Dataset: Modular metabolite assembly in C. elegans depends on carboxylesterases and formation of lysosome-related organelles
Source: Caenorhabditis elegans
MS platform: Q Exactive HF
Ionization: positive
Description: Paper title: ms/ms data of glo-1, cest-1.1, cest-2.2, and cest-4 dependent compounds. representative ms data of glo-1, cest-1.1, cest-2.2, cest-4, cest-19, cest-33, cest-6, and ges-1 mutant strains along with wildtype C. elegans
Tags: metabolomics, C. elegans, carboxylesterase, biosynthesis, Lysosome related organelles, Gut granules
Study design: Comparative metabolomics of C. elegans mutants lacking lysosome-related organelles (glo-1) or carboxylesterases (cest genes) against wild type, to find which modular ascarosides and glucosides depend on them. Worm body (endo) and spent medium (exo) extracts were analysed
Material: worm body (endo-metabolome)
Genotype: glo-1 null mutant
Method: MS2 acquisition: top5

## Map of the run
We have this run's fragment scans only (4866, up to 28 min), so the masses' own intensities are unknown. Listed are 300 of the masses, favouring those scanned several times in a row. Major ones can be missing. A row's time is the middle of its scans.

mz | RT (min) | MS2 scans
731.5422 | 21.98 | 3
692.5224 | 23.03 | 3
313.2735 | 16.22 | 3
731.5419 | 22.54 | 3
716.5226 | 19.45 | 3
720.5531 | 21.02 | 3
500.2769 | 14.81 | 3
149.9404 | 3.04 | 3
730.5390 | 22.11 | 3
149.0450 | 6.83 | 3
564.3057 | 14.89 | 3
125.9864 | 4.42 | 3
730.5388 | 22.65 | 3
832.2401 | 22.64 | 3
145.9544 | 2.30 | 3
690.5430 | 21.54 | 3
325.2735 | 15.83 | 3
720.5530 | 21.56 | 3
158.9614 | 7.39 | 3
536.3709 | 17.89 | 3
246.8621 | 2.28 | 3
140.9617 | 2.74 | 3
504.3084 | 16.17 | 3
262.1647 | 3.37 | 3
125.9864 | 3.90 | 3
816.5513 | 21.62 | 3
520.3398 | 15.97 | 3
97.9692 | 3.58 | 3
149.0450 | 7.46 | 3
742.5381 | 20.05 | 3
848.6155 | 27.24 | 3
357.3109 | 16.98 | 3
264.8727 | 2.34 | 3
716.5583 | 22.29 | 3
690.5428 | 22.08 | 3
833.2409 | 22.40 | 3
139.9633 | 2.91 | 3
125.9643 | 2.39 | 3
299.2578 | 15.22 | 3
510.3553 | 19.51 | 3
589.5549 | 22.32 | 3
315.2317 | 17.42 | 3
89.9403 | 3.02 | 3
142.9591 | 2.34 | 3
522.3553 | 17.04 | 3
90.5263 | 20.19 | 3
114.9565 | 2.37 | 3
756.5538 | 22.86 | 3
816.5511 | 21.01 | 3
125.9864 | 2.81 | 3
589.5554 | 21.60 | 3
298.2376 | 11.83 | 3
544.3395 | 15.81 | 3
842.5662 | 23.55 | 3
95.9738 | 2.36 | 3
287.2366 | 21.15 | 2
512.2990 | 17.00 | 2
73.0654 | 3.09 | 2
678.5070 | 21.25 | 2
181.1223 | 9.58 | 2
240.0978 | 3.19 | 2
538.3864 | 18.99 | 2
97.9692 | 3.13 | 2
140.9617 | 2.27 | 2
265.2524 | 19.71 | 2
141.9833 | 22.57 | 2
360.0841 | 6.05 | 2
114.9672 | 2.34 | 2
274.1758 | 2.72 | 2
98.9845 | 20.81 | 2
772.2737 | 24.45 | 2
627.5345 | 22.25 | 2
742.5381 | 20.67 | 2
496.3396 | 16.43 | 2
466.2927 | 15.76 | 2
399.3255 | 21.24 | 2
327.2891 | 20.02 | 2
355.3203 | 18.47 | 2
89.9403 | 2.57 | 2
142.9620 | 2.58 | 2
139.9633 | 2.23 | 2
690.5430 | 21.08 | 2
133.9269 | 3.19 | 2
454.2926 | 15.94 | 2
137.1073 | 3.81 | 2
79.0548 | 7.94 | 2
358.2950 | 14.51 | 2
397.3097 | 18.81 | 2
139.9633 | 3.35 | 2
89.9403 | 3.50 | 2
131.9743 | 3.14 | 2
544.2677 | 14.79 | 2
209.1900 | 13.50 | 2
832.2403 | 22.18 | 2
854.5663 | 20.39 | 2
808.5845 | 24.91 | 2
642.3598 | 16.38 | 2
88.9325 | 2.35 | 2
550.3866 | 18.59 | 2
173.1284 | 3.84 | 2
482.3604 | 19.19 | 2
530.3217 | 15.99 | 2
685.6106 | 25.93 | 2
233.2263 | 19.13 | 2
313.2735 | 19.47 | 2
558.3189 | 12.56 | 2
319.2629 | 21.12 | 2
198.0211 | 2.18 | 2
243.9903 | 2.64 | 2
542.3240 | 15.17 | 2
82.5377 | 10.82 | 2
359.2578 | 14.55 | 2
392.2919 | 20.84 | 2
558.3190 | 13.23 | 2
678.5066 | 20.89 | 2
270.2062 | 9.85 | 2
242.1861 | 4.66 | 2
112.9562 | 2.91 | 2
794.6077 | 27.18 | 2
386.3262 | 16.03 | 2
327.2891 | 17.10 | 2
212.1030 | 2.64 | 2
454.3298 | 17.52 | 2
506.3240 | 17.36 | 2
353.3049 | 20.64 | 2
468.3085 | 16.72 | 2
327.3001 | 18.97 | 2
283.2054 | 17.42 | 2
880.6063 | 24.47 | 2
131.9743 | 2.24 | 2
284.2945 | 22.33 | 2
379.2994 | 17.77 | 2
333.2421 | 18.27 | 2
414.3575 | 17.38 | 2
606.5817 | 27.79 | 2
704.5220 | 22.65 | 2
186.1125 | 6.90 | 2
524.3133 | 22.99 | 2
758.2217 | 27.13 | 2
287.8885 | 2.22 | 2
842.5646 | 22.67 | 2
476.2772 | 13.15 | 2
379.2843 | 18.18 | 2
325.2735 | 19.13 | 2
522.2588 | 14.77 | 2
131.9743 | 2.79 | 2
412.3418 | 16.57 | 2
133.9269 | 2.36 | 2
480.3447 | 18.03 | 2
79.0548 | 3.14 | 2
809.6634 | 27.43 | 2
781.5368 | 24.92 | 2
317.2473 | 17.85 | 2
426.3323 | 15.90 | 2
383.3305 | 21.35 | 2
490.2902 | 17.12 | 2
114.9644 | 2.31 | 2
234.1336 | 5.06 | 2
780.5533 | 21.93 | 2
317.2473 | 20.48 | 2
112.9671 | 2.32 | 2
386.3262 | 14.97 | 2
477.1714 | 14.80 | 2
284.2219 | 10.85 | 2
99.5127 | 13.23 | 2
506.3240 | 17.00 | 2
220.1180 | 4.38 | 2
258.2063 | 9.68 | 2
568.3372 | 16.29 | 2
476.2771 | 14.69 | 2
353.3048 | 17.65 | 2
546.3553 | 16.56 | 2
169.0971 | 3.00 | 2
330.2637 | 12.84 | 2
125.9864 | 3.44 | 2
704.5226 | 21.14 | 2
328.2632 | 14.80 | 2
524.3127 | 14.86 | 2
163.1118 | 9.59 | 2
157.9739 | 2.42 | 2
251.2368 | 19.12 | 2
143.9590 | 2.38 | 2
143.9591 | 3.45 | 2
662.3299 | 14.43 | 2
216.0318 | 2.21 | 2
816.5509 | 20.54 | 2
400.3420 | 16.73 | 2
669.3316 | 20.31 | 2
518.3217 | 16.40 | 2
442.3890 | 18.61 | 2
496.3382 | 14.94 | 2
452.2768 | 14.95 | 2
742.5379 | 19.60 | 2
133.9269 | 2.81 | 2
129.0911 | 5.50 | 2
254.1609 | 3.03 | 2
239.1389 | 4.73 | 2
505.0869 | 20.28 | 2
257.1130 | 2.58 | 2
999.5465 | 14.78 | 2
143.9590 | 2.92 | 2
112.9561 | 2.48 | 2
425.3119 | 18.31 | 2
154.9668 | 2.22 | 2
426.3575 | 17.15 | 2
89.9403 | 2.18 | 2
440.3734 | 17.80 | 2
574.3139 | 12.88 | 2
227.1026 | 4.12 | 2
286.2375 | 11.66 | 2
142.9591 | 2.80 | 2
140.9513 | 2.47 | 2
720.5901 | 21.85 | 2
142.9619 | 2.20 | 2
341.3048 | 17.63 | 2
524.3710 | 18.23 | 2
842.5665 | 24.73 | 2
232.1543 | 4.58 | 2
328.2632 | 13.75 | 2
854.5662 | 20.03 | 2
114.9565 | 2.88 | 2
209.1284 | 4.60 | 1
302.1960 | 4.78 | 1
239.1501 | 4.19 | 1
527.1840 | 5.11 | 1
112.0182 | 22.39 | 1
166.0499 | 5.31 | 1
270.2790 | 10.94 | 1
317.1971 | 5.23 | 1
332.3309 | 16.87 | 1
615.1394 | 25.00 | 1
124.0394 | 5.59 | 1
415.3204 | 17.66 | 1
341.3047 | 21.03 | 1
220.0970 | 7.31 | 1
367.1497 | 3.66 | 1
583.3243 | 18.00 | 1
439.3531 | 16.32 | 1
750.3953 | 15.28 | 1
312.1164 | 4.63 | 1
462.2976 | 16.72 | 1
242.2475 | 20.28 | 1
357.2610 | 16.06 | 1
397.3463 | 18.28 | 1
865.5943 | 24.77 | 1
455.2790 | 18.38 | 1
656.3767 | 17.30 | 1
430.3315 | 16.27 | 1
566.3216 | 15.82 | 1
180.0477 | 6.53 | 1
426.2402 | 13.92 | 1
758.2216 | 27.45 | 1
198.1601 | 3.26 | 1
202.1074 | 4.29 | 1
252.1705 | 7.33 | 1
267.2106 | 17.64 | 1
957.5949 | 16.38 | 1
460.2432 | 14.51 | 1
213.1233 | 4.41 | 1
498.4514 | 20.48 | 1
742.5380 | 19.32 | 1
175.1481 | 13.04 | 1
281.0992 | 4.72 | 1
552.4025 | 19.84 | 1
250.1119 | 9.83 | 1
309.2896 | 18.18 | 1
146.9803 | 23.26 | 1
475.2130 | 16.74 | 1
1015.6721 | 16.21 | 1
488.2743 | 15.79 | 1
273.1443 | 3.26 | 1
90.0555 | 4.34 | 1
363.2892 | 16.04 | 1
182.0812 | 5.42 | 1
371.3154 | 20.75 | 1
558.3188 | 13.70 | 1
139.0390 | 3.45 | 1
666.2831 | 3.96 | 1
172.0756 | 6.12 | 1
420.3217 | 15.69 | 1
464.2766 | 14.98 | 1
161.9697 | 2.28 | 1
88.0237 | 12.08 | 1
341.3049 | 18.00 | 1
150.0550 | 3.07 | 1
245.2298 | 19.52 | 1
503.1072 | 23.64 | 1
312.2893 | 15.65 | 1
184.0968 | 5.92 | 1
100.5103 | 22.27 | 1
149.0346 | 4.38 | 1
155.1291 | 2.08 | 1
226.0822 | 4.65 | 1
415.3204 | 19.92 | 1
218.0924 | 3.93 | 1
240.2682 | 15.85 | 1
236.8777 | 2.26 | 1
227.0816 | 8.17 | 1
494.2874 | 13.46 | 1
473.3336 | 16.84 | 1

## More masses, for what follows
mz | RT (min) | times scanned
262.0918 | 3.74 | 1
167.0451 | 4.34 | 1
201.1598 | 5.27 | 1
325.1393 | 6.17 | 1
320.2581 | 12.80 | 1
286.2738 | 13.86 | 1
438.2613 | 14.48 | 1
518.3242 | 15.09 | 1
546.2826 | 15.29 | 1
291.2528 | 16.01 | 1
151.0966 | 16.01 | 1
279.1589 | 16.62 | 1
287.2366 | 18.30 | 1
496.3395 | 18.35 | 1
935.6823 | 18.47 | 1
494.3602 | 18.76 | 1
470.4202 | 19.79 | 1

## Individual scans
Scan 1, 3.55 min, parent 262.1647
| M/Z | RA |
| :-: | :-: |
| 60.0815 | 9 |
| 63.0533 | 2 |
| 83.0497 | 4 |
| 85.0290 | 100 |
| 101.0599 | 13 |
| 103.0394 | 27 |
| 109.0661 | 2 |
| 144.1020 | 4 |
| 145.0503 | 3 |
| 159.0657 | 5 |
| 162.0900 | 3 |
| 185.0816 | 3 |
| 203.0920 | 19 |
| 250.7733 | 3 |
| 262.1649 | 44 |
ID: [M+H]+ of CAR 5:0;O, C12H23NO5 (rule-based lipid annotation).
Peak assignments:
- 60.0815: C3H10N+
- 85.0290: C4H5O2+
- 101.0599: C5H9O2+
- 103.0394: C4H7O3+
- 144.1020: C7H14NO2+
- 159.0657: C7H11O4+
- 203.0920: C9H15O5+
- 262.1649: C12H24NO5+ (precursor)

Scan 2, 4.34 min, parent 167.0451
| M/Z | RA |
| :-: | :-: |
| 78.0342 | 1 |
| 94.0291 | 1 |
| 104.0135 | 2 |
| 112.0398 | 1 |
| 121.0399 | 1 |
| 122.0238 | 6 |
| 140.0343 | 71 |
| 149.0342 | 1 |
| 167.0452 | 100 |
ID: Tentatively 6-carbamoylpyridine-2-carboxylic acid, NC(=O)c1cccc(C(=O)O)n1 (C7H6N2O3, [M+H]+). Likely class: Pyridines and derivatives.
Structure candidates for C7H6N2O3 [M+H]+, most likely first:
- 6-carbamoylpyridine-2-carboxylic acid, NC(=O)c1cccc(C(=O)O)n1, p=55%
- other, p=45%
Peak assignments:
- 122.0238: C6H4NO2+
- 140.0343: C6H6NO3+
- 167.0452: C7H7N2O3+ (precursor)

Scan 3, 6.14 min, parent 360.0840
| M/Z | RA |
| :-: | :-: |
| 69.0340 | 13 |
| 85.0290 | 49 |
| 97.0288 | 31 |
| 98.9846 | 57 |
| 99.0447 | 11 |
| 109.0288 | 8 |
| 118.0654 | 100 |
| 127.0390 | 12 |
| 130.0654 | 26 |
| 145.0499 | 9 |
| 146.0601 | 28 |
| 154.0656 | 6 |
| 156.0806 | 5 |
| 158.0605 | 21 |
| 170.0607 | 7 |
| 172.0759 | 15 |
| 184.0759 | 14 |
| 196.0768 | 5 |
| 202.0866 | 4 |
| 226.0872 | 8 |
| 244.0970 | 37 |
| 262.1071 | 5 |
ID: Tentatively iglu#2, O=P(O)(O)OC1C(O)C(CO)OC(n2ccc3ccccc32)C1O or a related isomer (C14H18NO8P, [M+H]+).
Structure candidates for C14H18NO8P [M+H]+, most likely first:
- iglu#2, O=P(O)(O)OC1C(O)C(CO)OC(n2ccc3ccccc32)C1O, p=29%
- O=P(O)(O)OCC1OC(n2ccc3ccccc32)C(O)C(O)C1O (in silico), p=3%
- other, p=68%
Peak assignments:
- 69.0340: C4H5O+
- 85.0290: C4H5O2+
- 97.0288: C5H5O2+
- 98.9846: H4O4P+
- 99.0447: C5H7O2+
- 109.0288: C6H5O2+
- 118.0654: C8H8N+
- 127.0390: C6H7O3+
- 130.0654: C9H8N+
- 145.0499: C6H9O4+
- 146.0601: C9H8NO+
- 154.0656: C11H8N+
- 156.0806: C11H10N+
- 158.0605: C10H8NO+
- 170.0607: C11H8NO+
- 172.0759: C11H10NO+
- 184.0759: C12H10NO+
- 196.0768: C13H10NO+
- 202.0866: C12H12NO2+

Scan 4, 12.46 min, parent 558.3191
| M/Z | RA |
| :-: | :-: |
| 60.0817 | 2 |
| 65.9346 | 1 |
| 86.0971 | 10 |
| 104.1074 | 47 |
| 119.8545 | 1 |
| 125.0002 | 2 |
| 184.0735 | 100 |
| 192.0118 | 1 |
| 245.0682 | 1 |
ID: Tentatively the lipid LPC 20:5;O (C28H48NO8P, [M+H]+).
Peak assignments:
- 86.0971: C5H12N+
- 104.1074: C5H14NO+
- 184.0735: C5H15NO4P+

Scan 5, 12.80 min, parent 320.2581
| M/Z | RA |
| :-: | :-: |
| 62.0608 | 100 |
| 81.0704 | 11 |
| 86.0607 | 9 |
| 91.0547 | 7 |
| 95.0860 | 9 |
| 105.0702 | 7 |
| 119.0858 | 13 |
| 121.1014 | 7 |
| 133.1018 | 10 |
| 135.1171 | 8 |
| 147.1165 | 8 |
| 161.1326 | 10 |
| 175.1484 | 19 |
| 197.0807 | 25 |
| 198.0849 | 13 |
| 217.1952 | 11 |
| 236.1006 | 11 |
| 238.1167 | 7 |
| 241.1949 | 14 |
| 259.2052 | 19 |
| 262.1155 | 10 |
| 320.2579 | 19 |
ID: [M+H]+ of NAE 18:4, C20H33NO2 (rule-based lipid annotation).
Peak assignments:
- 62.0608: C2H8NO+
- 81.0704: C6H9+
- 86.0607: C4H8NO+
- 91.0547: C7H7+
- 95.0860: C7H11+
- 105.0702: C8H9+
- 119.0858: C9H11+
- 121.1014: C9H13+
- 133.1018: C10H13+
- 135.1171: C10H15+
- 147.1165: C11H15+
- 161.1326: C12H17+
- 175.1484: C13H19+
- 217.1952: C16H25+
- 320.2579: C20H34NO2+ (precursor)

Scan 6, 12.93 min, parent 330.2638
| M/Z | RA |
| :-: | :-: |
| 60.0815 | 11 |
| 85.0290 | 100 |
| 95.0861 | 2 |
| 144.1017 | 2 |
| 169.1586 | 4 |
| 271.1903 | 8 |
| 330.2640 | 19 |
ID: acylcarnitine; CAR 11:0; C18H35NO4; [M+H]+.
Peak assignments:
- 60.0815: C3H10N+
- 85.0290: C4H5O2+
- 169.1586: C11H21O+
- 330.2640: C18H36NO4+ (precursor)

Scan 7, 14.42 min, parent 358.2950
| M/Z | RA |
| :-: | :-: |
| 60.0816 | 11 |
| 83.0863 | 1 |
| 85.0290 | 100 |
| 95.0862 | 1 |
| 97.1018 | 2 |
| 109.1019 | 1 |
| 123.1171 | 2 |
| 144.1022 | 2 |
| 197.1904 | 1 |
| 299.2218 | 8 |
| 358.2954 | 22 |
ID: [M+H]+ of CAR 13:0, C20H39NO4 (rule-based lipid annotation). The spectrum gives chain length, not branching or attachment site.
Peak assignments:
- 60.0816: C3H10N+
- 85.0290: C4H5O2+
- 358.2954: C20H40NO4+ (precursor)

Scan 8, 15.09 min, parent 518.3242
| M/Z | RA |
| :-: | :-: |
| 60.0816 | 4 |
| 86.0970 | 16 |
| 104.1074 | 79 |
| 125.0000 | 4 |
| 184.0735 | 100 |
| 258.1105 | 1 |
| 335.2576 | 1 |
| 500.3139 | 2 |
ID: Level 3: LPC 18:3 | C26H48NO7P | [M+H]+.
Peak assignments:
- 60.0816: C3H10N+
- 86.0970: C5H12N+
- 104.1074: C5H14NO+
- 125.0000: C2H6O4P+
- 184.0735: C5H15NO4P+

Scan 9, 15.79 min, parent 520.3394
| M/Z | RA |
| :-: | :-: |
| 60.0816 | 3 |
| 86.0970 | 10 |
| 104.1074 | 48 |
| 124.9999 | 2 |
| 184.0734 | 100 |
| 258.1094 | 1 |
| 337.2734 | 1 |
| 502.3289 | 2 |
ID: Lipid: LPC 18:2 (C26H50NO7P, [M+H]+). The chain is known only by its carbons and double bonds.
Peak assignments:
- 86.0970: C5H12N+
- 104.1074: C5H14NO+
- 184.0734: C5H15NO4P+

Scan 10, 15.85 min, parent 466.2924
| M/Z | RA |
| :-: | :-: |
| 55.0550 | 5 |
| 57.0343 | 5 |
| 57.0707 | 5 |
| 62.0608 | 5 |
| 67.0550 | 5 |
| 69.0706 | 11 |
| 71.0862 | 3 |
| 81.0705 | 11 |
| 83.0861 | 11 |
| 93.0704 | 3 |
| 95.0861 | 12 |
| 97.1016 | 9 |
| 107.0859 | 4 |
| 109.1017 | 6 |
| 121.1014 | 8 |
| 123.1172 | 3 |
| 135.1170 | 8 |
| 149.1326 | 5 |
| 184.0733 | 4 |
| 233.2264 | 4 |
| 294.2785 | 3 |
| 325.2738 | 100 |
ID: Level 3: LPE 17:1 | C22H44NO7P | [M+H]+.
Peak assignments:
- 55.0550: C4H7+
- 57.0343: C3H5O+
- 57.0707: C4H9+
- 62.0608: C2H8NO+
- 67.0550: C5H7+
- 69.0706: C5H9+
- 81.0705: C6H9+
- 83.0861: C6H11+
- 95.0861: C7H11+
- 97.1016: C7H13+
- 109.1017: C8H13+
- 121.1014: C9H13+
- 135.1170: C10H15+
- 149.1326: C11H17+

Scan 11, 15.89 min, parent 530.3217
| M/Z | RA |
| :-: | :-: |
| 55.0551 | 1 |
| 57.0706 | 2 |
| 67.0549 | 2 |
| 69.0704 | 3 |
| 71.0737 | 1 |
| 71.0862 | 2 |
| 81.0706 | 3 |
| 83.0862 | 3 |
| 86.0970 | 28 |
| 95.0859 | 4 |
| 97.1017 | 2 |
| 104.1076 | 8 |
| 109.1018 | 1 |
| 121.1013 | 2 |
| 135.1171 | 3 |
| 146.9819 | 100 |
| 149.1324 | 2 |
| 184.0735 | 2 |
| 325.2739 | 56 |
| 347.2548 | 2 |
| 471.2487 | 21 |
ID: [M+Na]+ of LPC 17:1, C25H50NO7P.
Peak assignments:
- 86.0970: C5H12N+
- 104.1076: C5H14NO+
- 146.9819: C2H5NaO4P+
- 471.2487: C22H41NaO7P+

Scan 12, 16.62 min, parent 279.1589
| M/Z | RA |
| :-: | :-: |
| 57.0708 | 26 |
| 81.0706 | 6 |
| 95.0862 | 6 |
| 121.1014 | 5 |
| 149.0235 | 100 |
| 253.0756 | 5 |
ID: Tentatively Dibutyl phthalate, CCCCOC(=O)c1ccccc1C(=O)OCCCC or a related isomer (C16H22O4, [M+H]+). Likely class: Benzene and substituted derivatives.
Peak assignments:
- 57.0708: C4H9+
- 81.0706: C6H9+
- 95.0862: C7H11+
- 121.1014: C9H13+
- 149.0235: C8H5O3+

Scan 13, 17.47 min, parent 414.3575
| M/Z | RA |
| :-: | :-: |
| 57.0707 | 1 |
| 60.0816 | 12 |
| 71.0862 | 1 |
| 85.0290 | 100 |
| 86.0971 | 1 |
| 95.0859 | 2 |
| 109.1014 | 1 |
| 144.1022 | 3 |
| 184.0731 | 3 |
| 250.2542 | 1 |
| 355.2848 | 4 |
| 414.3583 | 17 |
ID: Lipid: CAR 17:0 (C24H47NO4, [M+H]+).
Peak assignments:
- 60.0816: C3H10N+
- 85.0290: C4H5O2+
- 355.2848: C21H39O4+
- 414.3583: C24H48NO4+ (precursor)

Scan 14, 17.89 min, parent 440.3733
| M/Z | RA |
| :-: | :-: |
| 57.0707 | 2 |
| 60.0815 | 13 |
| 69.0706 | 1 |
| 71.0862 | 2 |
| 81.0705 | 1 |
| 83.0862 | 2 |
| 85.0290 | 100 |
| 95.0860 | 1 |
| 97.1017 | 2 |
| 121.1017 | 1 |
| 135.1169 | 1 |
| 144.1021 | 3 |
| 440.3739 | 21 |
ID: CAR 19:1, C26H49NO4, [M+H]+; acylcarnitine by its class-specific fragments.
Peak assignments:
- 60.0815: C3H10N+
- 85.0290: C4H5O2+
- 440.3739: C26H50NO4+ (precursor)

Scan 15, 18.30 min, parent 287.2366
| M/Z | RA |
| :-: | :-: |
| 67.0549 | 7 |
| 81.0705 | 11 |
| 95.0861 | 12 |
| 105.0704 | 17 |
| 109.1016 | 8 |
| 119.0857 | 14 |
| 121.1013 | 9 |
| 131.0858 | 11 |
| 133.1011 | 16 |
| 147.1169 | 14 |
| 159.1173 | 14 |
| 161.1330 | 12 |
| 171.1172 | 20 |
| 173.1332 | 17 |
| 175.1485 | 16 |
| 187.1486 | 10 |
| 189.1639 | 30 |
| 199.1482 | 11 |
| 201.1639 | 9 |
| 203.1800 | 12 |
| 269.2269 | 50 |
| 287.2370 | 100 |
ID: Tentatively the lipid FA 20:4 (C20H32O2, [M+H-H2O]+).
Peak assignments:
- 67.0549: C5H7+
- 81.0705: C6H9+
- 95.0861: C7H11+
- 105.0704: C8H9+
- 109.1016: C8H13+
- 119.0857: C9H11+
- 121.1013: C9H13+
- 131.0858: C10H11+
- 133.1011: C10H13+
- 147.1169: C11H15+
- 159.1173: C12H15+
- 161.1330: C12H17+
- 171.1172: C13H15+
- 173.1332: C13H17+
- 175.1485: C13H19+
- 187.1486: C14H19+
- 189.1639: C14H21+
- 199.1482: C15H19+
- 201.1639: C15H21+
- 203.1800: C15H23+
- 269.2269: C20H29+
- 287.2370: C20H31O+ (precursor)

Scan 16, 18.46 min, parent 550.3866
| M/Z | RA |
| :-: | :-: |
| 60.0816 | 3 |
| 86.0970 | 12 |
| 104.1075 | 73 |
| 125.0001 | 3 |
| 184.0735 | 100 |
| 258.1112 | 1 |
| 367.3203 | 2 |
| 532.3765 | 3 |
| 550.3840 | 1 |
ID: Fragments are those of a lysophosphatidylcholine. Mass fits LPC 20:1, C28H56NO7P, as [M+H]+.
Peak assignments:
- 86.0970: C5H12N+
- 104.1075: C5H14NO+
- 184.0735: C5H15NO4P+
- 550.3840: C28H57NO7P+ (precursor)

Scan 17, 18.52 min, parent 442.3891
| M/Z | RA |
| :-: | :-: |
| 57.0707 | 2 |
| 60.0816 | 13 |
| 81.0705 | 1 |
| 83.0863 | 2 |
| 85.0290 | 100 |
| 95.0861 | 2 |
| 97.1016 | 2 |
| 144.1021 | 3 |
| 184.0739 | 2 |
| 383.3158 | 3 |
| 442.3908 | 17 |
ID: CAR 19:0, C26H51NO4, [M+H]+; acylcarnitine by its class-specific fragments.
Peak assignments:
- 60.0816: C3H10N+
- 85.0290: C4H5O2+
- 442.3908: C26H52NO4+ (precursor)

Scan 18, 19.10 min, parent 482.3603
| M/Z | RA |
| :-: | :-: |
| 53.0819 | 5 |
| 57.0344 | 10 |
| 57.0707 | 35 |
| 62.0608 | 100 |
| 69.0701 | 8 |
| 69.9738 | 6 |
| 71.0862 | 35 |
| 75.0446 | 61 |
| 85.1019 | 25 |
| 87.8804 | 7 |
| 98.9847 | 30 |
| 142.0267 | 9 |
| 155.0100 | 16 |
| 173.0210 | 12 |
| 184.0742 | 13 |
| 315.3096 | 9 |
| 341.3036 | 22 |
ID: Likely the lipid LPE O-19:0 (C24H52NO6P, [M+H]+).
Peak assignments:
- 57.0344: C3H5O+
- 57.0707: C4H9+
- 62.0608: C2H8NO+
- 69.0701: C5H9+
- 71.0862: C5H11+
- 75.0446: C3H7O2+
- 85.1019: C6H13+
- 98.9847: H4O4P+
- 142.0267: C2H9NO4P+
- 173.0210: C3H10O6P+
- 184.0742: C5H15NO4P+

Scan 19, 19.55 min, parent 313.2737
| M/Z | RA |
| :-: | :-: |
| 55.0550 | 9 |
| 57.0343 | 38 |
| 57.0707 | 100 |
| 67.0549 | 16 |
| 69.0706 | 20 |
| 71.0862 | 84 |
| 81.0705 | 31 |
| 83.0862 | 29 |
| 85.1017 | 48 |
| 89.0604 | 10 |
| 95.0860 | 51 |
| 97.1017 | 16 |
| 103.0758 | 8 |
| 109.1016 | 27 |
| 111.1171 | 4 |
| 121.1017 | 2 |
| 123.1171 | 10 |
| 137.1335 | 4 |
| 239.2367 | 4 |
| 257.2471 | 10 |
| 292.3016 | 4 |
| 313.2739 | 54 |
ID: [M+H-H2O]+ of MG 16:0, C19H38O4.
Peak assignments:
- 55.0550: C4H7+
- 57.0343: C3H5O+
- 57.0707: C4H9+
- 67.0549: C5H7+
- 69.0706: C5H9+
- 71.0862: C5H11+
- 81.0705: C6H9+
- 83.0862: C6H11+
- 85.1017: C6H13+
- 95.0860: C7H11+
- 97.1017: C7H13+
- 103.0758: C5H11O2+
- 109.1016: C8H13+
- 123.1171: C9H15+
- 137.1335: C10H17+
- 313.2739: C19H37O3+ (precursor)

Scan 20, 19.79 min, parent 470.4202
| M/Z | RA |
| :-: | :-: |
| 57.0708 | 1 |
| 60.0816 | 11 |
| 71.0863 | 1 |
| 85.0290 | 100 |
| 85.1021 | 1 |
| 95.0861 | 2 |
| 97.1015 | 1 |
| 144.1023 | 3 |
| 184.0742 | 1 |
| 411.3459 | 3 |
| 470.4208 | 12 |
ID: Level 3: CAR 21:0 | C28H55NO4 | [M+H]+.
Peak assignments:
- 60.0816: C3H10N+
- 85.0290: C4H5O2+
- 470.4208: C28H56NO4+ (precursor)

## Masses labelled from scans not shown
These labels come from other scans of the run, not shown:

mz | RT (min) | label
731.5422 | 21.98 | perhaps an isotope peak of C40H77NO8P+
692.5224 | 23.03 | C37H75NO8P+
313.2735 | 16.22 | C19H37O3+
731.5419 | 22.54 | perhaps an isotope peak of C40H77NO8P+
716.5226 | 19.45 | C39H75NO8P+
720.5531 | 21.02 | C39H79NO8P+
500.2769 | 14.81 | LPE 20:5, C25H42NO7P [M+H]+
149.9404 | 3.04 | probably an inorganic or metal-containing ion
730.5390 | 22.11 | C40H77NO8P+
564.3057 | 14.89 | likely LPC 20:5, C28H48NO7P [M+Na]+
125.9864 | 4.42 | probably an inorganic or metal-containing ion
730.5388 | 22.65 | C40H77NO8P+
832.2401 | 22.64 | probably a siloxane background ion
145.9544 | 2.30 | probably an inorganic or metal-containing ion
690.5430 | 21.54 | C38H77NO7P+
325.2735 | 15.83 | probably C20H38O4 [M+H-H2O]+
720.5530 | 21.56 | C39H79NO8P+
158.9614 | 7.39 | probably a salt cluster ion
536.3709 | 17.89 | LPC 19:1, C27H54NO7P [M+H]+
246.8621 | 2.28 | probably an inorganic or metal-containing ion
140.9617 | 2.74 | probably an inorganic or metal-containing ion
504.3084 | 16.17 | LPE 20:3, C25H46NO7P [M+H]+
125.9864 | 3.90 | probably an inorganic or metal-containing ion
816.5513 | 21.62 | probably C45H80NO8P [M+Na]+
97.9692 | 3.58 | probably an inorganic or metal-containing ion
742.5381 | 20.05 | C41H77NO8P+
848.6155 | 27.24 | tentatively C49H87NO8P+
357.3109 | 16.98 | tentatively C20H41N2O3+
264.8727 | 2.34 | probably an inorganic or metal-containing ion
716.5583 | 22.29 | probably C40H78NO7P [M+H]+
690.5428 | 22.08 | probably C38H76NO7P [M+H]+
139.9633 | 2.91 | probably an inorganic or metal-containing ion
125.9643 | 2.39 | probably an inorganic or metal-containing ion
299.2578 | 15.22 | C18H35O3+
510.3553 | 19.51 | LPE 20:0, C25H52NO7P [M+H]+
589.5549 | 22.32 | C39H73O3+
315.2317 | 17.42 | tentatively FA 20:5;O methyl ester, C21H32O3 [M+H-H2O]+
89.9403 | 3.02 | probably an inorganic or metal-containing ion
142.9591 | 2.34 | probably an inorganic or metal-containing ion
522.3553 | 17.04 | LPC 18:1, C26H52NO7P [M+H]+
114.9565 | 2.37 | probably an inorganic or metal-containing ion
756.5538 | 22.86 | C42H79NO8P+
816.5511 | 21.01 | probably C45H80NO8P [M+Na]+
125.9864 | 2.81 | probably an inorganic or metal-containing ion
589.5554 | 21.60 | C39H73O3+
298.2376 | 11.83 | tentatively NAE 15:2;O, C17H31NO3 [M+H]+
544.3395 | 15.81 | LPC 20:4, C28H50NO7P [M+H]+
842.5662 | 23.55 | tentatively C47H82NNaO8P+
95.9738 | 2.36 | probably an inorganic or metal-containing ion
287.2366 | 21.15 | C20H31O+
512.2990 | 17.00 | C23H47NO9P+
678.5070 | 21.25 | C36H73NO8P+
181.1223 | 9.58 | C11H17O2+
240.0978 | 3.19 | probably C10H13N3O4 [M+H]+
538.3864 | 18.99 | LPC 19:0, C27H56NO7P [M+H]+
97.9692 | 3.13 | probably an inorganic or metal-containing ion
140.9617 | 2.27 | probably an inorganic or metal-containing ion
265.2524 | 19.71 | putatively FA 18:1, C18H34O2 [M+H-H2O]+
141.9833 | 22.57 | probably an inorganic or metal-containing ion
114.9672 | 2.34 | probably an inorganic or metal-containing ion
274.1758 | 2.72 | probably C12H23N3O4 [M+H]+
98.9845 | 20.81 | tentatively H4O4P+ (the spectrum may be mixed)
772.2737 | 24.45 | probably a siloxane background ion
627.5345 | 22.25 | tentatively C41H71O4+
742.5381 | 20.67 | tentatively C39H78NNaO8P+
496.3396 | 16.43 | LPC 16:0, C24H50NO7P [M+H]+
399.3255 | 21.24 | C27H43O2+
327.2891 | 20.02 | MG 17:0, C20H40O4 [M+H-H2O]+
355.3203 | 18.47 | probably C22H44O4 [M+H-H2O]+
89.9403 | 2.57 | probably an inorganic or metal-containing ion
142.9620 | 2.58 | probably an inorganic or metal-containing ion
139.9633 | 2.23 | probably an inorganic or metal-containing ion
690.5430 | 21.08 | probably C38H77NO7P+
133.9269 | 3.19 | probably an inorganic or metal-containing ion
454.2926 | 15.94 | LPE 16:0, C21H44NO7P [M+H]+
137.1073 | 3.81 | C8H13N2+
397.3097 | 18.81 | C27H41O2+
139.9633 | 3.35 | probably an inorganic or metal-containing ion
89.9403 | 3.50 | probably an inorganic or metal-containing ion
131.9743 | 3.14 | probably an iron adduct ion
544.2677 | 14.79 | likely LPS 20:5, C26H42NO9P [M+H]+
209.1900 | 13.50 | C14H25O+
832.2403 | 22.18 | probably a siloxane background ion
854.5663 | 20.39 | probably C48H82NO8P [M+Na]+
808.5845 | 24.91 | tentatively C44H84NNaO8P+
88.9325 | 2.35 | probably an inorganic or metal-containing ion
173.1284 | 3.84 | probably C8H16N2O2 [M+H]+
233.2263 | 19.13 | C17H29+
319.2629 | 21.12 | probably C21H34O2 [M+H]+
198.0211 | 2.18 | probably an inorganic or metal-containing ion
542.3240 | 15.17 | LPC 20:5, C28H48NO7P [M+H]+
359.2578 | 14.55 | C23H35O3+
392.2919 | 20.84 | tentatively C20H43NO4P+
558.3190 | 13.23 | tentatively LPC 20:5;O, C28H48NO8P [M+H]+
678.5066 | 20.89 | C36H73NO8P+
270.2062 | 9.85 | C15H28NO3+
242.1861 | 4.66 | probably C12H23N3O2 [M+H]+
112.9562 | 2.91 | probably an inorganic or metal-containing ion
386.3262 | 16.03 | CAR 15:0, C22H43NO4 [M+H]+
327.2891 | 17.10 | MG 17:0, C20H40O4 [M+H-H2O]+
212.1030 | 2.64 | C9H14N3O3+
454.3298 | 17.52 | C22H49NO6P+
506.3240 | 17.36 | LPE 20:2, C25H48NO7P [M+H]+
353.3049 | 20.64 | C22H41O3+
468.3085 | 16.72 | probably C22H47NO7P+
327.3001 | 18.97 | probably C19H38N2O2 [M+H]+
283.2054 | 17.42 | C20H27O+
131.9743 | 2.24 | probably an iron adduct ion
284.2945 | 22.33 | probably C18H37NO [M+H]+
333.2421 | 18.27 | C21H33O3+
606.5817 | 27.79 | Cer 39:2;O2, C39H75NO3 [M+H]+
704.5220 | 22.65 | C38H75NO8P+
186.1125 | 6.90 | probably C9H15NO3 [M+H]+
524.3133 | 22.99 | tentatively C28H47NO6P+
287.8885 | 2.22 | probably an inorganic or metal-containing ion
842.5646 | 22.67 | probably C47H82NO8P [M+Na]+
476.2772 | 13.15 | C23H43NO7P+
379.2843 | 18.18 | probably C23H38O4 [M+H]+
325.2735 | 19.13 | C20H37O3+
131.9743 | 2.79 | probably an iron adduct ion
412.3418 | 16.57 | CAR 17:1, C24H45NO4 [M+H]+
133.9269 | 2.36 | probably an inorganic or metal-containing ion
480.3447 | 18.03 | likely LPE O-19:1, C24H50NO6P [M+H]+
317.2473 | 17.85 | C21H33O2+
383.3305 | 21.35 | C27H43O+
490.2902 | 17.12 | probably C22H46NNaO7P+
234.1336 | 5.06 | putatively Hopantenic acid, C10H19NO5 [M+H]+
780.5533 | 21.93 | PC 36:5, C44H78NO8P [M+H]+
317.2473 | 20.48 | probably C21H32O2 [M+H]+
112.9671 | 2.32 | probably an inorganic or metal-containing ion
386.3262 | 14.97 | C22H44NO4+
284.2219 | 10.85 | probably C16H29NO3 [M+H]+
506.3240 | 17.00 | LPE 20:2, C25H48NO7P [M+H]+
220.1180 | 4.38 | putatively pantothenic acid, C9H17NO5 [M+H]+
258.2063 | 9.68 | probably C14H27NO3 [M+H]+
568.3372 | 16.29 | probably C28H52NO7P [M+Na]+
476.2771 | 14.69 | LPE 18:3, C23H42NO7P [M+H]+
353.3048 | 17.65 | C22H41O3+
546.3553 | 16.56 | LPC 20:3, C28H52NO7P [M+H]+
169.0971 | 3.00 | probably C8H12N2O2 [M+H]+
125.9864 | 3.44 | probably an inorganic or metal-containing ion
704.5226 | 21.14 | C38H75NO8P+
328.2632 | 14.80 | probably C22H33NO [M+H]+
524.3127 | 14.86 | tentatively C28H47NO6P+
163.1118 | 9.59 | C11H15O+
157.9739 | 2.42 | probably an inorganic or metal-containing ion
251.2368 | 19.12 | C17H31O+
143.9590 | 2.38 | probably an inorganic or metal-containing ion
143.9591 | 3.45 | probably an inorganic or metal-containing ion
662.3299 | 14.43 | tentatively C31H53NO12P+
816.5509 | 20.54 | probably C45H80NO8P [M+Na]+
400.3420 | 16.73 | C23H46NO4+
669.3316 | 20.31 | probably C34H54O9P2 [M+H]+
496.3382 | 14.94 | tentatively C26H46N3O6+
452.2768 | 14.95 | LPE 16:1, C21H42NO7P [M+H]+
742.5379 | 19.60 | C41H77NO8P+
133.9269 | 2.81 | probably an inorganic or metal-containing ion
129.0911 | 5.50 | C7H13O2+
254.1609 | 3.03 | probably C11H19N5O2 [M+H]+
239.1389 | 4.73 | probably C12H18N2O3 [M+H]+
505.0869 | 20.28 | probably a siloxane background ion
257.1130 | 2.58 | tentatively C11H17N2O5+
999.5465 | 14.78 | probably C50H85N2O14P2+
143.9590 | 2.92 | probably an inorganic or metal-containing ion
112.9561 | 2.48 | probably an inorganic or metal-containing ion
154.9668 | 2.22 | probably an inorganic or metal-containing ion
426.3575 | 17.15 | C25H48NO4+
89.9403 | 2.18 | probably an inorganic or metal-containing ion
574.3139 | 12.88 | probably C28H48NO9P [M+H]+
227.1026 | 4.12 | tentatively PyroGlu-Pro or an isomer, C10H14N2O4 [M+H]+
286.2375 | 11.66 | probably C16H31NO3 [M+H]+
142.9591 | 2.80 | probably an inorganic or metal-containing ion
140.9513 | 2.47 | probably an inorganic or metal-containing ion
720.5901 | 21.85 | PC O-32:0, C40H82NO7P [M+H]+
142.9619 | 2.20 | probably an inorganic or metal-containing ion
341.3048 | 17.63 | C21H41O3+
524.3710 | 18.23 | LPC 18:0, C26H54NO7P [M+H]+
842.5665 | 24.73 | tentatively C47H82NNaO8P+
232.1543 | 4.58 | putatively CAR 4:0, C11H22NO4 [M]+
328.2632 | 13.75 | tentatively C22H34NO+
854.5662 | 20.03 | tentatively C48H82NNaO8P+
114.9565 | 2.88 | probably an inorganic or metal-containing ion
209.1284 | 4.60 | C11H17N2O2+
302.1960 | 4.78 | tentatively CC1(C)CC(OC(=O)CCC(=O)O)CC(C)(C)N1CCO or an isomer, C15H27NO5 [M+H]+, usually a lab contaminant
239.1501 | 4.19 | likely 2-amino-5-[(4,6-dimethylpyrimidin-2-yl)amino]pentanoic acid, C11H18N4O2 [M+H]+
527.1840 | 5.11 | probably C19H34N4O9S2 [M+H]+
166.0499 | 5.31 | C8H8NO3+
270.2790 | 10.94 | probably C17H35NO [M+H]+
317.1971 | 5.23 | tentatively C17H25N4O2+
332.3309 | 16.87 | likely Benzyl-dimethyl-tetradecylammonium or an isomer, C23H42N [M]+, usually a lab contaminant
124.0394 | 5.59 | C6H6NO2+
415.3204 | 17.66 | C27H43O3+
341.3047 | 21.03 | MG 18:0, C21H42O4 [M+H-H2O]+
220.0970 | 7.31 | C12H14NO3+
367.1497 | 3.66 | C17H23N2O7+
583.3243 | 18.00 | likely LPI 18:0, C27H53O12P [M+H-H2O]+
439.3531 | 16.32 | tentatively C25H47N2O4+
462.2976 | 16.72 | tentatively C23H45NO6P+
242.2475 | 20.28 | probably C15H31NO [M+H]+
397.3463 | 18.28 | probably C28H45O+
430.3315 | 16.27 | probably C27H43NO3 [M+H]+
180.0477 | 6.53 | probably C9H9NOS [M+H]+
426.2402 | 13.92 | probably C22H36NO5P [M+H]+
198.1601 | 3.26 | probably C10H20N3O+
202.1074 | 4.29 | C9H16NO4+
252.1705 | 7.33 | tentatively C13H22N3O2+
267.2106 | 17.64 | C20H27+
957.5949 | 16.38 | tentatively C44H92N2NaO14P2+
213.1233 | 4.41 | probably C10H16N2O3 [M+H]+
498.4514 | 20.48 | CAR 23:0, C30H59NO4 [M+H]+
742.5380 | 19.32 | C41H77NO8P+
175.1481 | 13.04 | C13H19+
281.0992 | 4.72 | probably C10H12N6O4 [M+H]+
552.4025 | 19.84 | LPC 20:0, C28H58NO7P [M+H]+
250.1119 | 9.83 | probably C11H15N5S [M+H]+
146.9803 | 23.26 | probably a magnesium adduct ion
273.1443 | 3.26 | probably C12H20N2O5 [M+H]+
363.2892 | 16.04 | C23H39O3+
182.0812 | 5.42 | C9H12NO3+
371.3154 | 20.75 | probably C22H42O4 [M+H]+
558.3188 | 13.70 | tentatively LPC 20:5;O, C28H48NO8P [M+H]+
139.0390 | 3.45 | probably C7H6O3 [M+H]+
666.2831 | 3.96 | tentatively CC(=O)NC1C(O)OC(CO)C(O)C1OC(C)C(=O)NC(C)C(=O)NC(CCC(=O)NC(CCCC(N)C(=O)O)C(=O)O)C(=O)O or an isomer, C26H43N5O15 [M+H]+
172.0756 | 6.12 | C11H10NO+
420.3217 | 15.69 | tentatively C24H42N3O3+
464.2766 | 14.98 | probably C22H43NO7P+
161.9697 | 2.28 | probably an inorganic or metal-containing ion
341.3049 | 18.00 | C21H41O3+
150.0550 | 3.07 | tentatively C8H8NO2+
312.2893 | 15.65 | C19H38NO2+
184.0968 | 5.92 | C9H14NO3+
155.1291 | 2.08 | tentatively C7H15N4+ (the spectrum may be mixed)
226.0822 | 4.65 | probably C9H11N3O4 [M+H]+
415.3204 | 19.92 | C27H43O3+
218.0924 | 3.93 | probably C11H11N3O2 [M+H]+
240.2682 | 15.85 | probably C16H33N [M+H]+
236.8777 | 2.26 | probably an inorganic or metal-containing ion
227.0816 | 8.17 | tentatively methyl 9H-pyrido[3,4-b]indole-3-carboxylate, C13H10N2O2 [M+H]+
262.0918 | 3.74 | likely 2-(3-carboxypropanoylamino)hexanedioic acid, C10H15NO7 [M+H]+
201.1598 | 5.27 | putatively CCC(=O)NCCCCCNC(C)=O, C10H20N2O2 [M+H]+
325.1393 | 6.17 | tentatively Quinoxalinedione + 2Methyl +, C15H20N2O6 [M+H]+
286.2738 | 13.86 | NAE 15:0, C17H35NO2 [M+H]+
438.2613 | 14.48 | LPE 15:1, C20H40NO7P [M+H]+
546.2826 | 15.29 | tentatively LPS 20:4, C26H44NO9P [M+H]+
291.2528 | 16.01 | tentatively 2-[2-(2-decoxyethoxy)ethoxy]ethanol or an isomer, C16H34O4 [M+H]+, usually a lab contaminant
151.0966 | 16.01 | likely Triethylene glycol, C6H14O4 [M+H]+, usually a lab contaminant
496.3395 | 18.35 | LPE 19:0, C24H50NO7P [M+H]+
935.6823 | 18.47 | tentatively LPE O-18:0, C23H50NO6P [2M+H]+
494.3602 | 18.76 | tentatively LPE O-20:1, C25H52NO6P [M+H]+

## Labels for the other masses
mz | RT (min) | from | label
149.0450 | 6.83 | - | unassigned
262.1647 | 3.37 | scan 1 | CAR 5:0;O, C12H23NO5 [M+H]+
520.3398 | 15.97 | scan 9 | LPC 18:2, C26H50NO7P [M+H]+
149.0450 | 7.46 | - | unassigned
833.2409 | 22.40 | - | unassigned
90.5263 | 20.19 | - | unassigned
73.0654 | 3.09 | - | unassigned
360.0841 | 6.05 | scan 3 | tentatively iglu#2 or an isomer, C14H18NO8P [M+H]+
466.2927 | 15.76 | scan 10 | LPE 17:1, C22H44NO7P [M+H]+
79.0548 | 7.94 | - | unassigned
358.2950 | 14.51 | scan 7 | CAR 13:0, C20H39NO4 [M+H]+
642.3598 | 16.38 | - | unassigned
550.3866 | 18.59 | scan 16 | LPC 20:1, C28H56NO7P [M+H]+
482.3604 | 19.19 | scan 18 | likely LPE O-19:0, C24H52NO6P [M+H]+
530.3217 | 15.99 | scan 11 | LPC 17:1, C25H50NO7P [M+Na]+
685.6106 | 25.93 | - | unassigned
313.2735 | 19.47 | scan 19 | MG 16:0, C19H38O4 [M+H-H2O]+
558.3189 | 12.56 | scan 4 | tentatively LPC 20:5;O, C28H48NO8P [M+H]+
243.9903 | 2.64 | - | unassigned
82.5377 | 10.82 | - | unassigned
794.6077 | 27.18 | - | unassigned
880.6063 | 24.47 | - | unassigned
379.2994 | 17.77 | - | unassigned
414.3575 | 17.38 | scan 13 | CAR 17:0, C24H47NO4 [M+H]+
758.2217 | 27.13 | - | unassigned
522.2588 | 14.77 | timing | probably [M+Na]+ of the molecule that gives 500.2769 (LPE 20:5)
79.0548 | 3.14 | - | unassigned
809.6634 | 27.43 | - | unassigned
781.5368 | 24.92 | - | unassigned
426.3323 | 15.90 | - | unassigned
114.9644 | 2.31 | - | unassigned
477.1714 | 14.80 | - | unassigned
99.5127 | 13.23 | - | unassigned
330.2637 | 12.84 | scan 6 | CAR 11:0, C18H35NO4 [M+H]+
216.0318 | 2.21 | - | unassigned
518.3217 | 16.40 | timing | probably [M+Na]+ of the molecule that gives 496.3396 (LPC 16:0)
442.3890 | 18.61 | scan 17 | CAR 19:0, C26H51NO4 [M+H]+
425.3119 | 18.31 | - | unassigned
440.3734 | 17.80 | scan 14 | CAR 19:1, C26H49NO4 [M+H]+
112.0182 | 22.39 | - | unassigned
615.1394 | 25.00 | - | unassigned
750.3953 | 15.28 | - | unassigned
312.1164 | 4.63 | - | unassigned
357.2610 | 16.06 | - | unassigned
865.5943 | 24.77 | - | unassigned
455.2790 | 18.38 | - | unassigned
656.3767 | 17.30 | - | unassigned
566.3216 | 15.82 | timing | probably [M+Na]+ of the molecule that gives 544.3395 (LPC 20:4)
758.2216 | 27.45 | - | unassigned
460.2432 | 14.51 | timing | probably [M+Na]+ of the molecule that gives 438.2613 (LPE 15:1)
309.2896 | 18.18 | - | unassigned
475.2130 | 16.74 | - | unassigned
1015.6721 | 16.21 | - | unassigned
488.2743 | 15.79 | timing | probably [M+Na]+ of the molecule that gives 466.2927 (LPE 17:1)
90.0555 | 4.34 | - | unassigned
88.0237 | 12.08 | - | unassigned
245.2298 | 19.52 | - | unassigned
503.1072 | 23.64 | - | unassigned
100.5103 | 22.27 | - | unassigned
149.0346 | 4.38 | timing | probably [M+H-H2O]+ of the molecule that gives 167.0451 (tentatively 6-carbamoylpyridine-2-carboxylic acid)
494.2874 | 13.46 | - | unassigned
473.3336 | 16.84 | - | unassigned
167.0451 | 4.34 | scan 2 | tentatively 6-carbamoylpyridine-2-carboxylic acid, C7H6N2O3 [M+H]+
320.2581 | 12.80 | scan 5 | NAE 18:4, C20H33NO2 [M+H]+
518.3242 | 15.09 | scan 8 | LPC 18:3, C26H48NO7P [M+H]+
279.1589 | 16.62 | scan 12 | tentatively Dibutyl phthalate or an isomer, C16H22O4 [M+H]+, usually a lab contaminant
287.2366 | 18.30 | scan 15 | tentatively FA 20:4, C20H32O2 [M+H-H2O]+
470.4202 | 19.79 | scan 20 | CAR 21:0, C28H55NO4 [M+H]+

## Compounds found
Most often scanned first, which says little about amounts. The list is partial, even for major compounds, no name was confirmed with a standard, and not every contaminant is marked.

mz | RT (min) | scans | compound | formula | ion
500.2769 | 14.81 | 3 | LPE 20:5 | C25H42NO7P | [M+H]+
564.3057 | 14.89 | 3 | likely LPC 20:5 | C28H48NO7P | [M+Na]+
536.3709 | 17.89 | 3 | LPC 19:1 | C27H54NO7P | [M+H]+
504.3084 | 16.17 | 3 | LPE 20:3 | C25H46NO7P | [M+H]+
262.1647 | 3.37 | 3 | CAR 5:0;O | C12H23NO5 | [M+H]+
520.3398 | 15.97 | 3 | LPC 18:2 | C26H50NO7P | [M+H]+
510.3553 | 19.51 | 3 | LPE 20:0 | C25H52NO7P | [M+H]+
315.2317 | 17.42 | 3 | tentatively FA 20:5;O methyl ester | C21H32O3 | [M+H-H2O]+
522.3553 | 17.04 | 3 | LPC 18:1 | C26H52NO7P | [M+H]+
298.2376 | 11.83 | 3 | tentatively NAE 15:2;O | C17H31NO3 | [M+H]+
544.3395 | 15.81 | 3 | LPC 20:4 | C28H50NO7P | [M+H]+
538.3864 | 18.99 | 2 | LPC 19:0 | C27H56NO7P | [M+H]+
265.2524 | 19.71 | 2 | putatively FA 18:1 | C18H34O2 | [M+H-H2O]+
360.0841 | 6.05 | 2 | tentatively iglu#2 or an isomer | C14H18NO8P | [M+H]+
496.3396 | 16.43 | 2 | LPC 16:0 | C24H50NO7P | [M+H]+
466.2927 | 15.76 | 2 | LPE 17:1 | C22H44NO7P | [M+H]+
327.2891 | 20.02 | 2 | MG 17:0 | C20H40O4 | [M+H-H2O]+
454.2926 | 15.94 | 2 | LPE 16:0 | C21H44NO7P | [M+H]+
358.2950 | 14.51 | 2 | CAR 13:0 | C20H39NO4 | [M+H]+
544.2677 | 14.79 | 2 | likely LPS 20:5 | C26H42NO9P | [M+H]+
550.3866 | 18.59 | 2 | LPC 20:1 | C28H56NO7P | [M+H]+
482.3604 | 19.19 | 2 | likely LPE O-19:0 | C24H52NO6P | [M+H]+
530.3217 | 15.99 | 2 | LPC 17:1 | C25H50NO7P | [M+Na]+
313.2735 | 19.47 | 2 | MG 16:0 | C19H38O4 | [M+H-H2O]+
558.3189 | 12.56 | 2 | tentatively LPC 20:5;O | C28H48NO8P | [M+H]+
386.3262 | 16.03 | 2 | CAR 15:0 | C22H43NO4 | [M+H]+
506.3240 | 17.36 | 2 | LPE 20:2 | C25H48NO7P | [M+H]+
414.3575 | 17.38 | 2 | CAR 17:0 | C24H47NO4 | [M+H]+
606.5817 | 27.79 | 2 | Cer 39:2;O2 | C39H75NO3 | [M+H]+
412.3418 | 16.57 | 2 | CAR 17:1 | C24H45NO4 | [M+H]+
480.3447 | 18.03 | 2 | likely LPE O-19:1 | C24H50NO6P | [M+H]+
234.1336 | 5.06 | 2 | putatively Hopantenic acid | C10H19NO5 | [M+H]+
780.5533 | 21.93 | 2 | PC 36:5 | C44H78NO8P | [M+H]+
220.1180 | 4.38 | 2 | putatively pantothenic acid | C9H17NO5 | [M+H]+
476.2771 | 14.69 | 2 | LPE 18:3 | C23H42NO7P | [M+H]+
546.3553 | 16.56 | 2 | LPC 20:3 | C28H52NO7P | [M+H]+
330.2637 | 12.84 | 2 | CAR 11:0 | C18H35NO4 | [M+H]+
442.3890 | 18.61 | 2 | CAR 19:0 | C26H51NO4 | [M+H]+
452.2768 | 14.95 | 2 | LPE 16:1 | C21H42NO7P | [M+H]+
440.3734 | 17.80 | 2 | CAR 19:1 | C26H49NO4 | [M+H]+
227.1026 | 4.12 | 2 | tentatively PyroGlu-Pro or an isomer | C10H14N2O4 | [M+H]+
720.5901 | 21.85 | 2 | PC O-32:0 | C40H82NO7P | [M+H]+
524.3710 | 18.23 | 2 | LPC 18:0 | C26H54NO7P | [M+H]+
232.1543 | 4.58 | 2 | putatively CAR 4:0 | C11H22NO4 | [M]+
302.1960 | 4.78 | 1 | tentatively CC1(C)CC(OC(=O)CCC(=O)O)CC(C)(C)N1CCO or an isomer, usually a lab contaminant | C15H27NO5 | [M+H]+
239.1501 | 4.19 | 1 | likely 2-amino-5-[(4,6-dimethylpyrimidin-2-yl)amino]pentanoic acid | C11H18N4O2 | [M+H]+
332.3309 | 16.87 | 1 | likely Benzyl-dimethyl-tetradecylammonium or an isomer, usually a lab contaminant | C23H42N | [M]+
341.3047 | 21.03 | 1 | MG 18:0 | C21H42O4 | [M+H-H2O]+
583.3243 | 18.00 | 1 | likely LPI 18:0 | C27H53O12P | [M+H-H2O]+
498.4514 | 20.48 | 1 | CAR 23:0 | C30H59NO4 | [M+H]+
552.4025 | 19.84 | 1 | LPC 20:0 | C28H58NO7P | [M+H]+
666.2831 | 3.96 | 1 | tentatively CC(=O)NC1C(O)OC(CO)C(O)C1OC(C)C(=O)NC(C)C(=O)NC(CCC(=O)NC(CCCC(N)C(=O)O)C(=O)O)C(=O)O or an isomer | C26H43N5O15 | [M+H]+
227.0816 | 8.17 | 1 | tentatively methyl 9H-pyrido[3,4-b]indole-3-carboxylate | C13H10N2O2 | [M+H]+
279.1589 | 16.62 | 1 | tentatively Dibutyl phthalate or an isomer, usually a lab contaminant | C16H22O4 | [M+H]+
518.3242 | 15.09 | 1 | LPC 18:3 | C26H48NO7P | [M+H]+
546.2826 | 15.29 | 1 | tentatively LPS 20:4 | C26H44NO9P | [M+H]+
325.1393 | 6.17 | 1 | tentatively Quinoxalinedione + 2Methyl + | C15H20N2O6 | [M+H]+
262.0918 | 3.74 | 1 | likely 2-(3-carboxypropanoylamino)hexanedioic acid | C10H15NO7 | [M+H]+
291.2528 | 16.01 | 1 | tentatively 2-[2-(2-decoxyethoxy)ethoxy]ethanol or an isomer, usually a lab contaminant | C16H34O4 | [M+H]+
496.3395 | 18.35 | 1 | LPE 19:0 | C24H50NO7P | [M+H]+
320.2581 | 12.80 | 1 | NAE 18:4 | C20H33NO2 | [M+H]+
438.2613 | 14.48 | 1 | LPE 15:1 | C20H40NO7P | [M+H]+
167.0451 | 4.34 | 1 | tentatively 6-carbamoylpyridine-2-carboxylic acid | C7H6N2O3 | [M+H]+
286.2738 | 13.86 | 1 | NAE 15:0 | C17H35NO2 | [M+H]+
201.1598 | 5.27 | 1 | putatively CCC(=O)NCCCCCNC(C)=O | C10H20N2O2 | [M+H]+
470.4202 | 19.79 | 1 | CAR 21:0 | C28H55NO4 | [M+H]+
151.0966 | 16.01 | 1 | likely Triethylene glycol, usually a lab contaminant | C6H14O4 | [M+H]+
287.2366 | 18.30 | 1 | tentatively FA 20:4 | C20H32O2 | [M+H-H2O]+
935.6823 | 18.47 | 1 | tentatively LPE O-18:0 | C23H50NO6P | [2M+H]+
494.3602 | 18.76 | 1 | tentatively LPE O-20:1 | C25H52NO6P | [M+H]+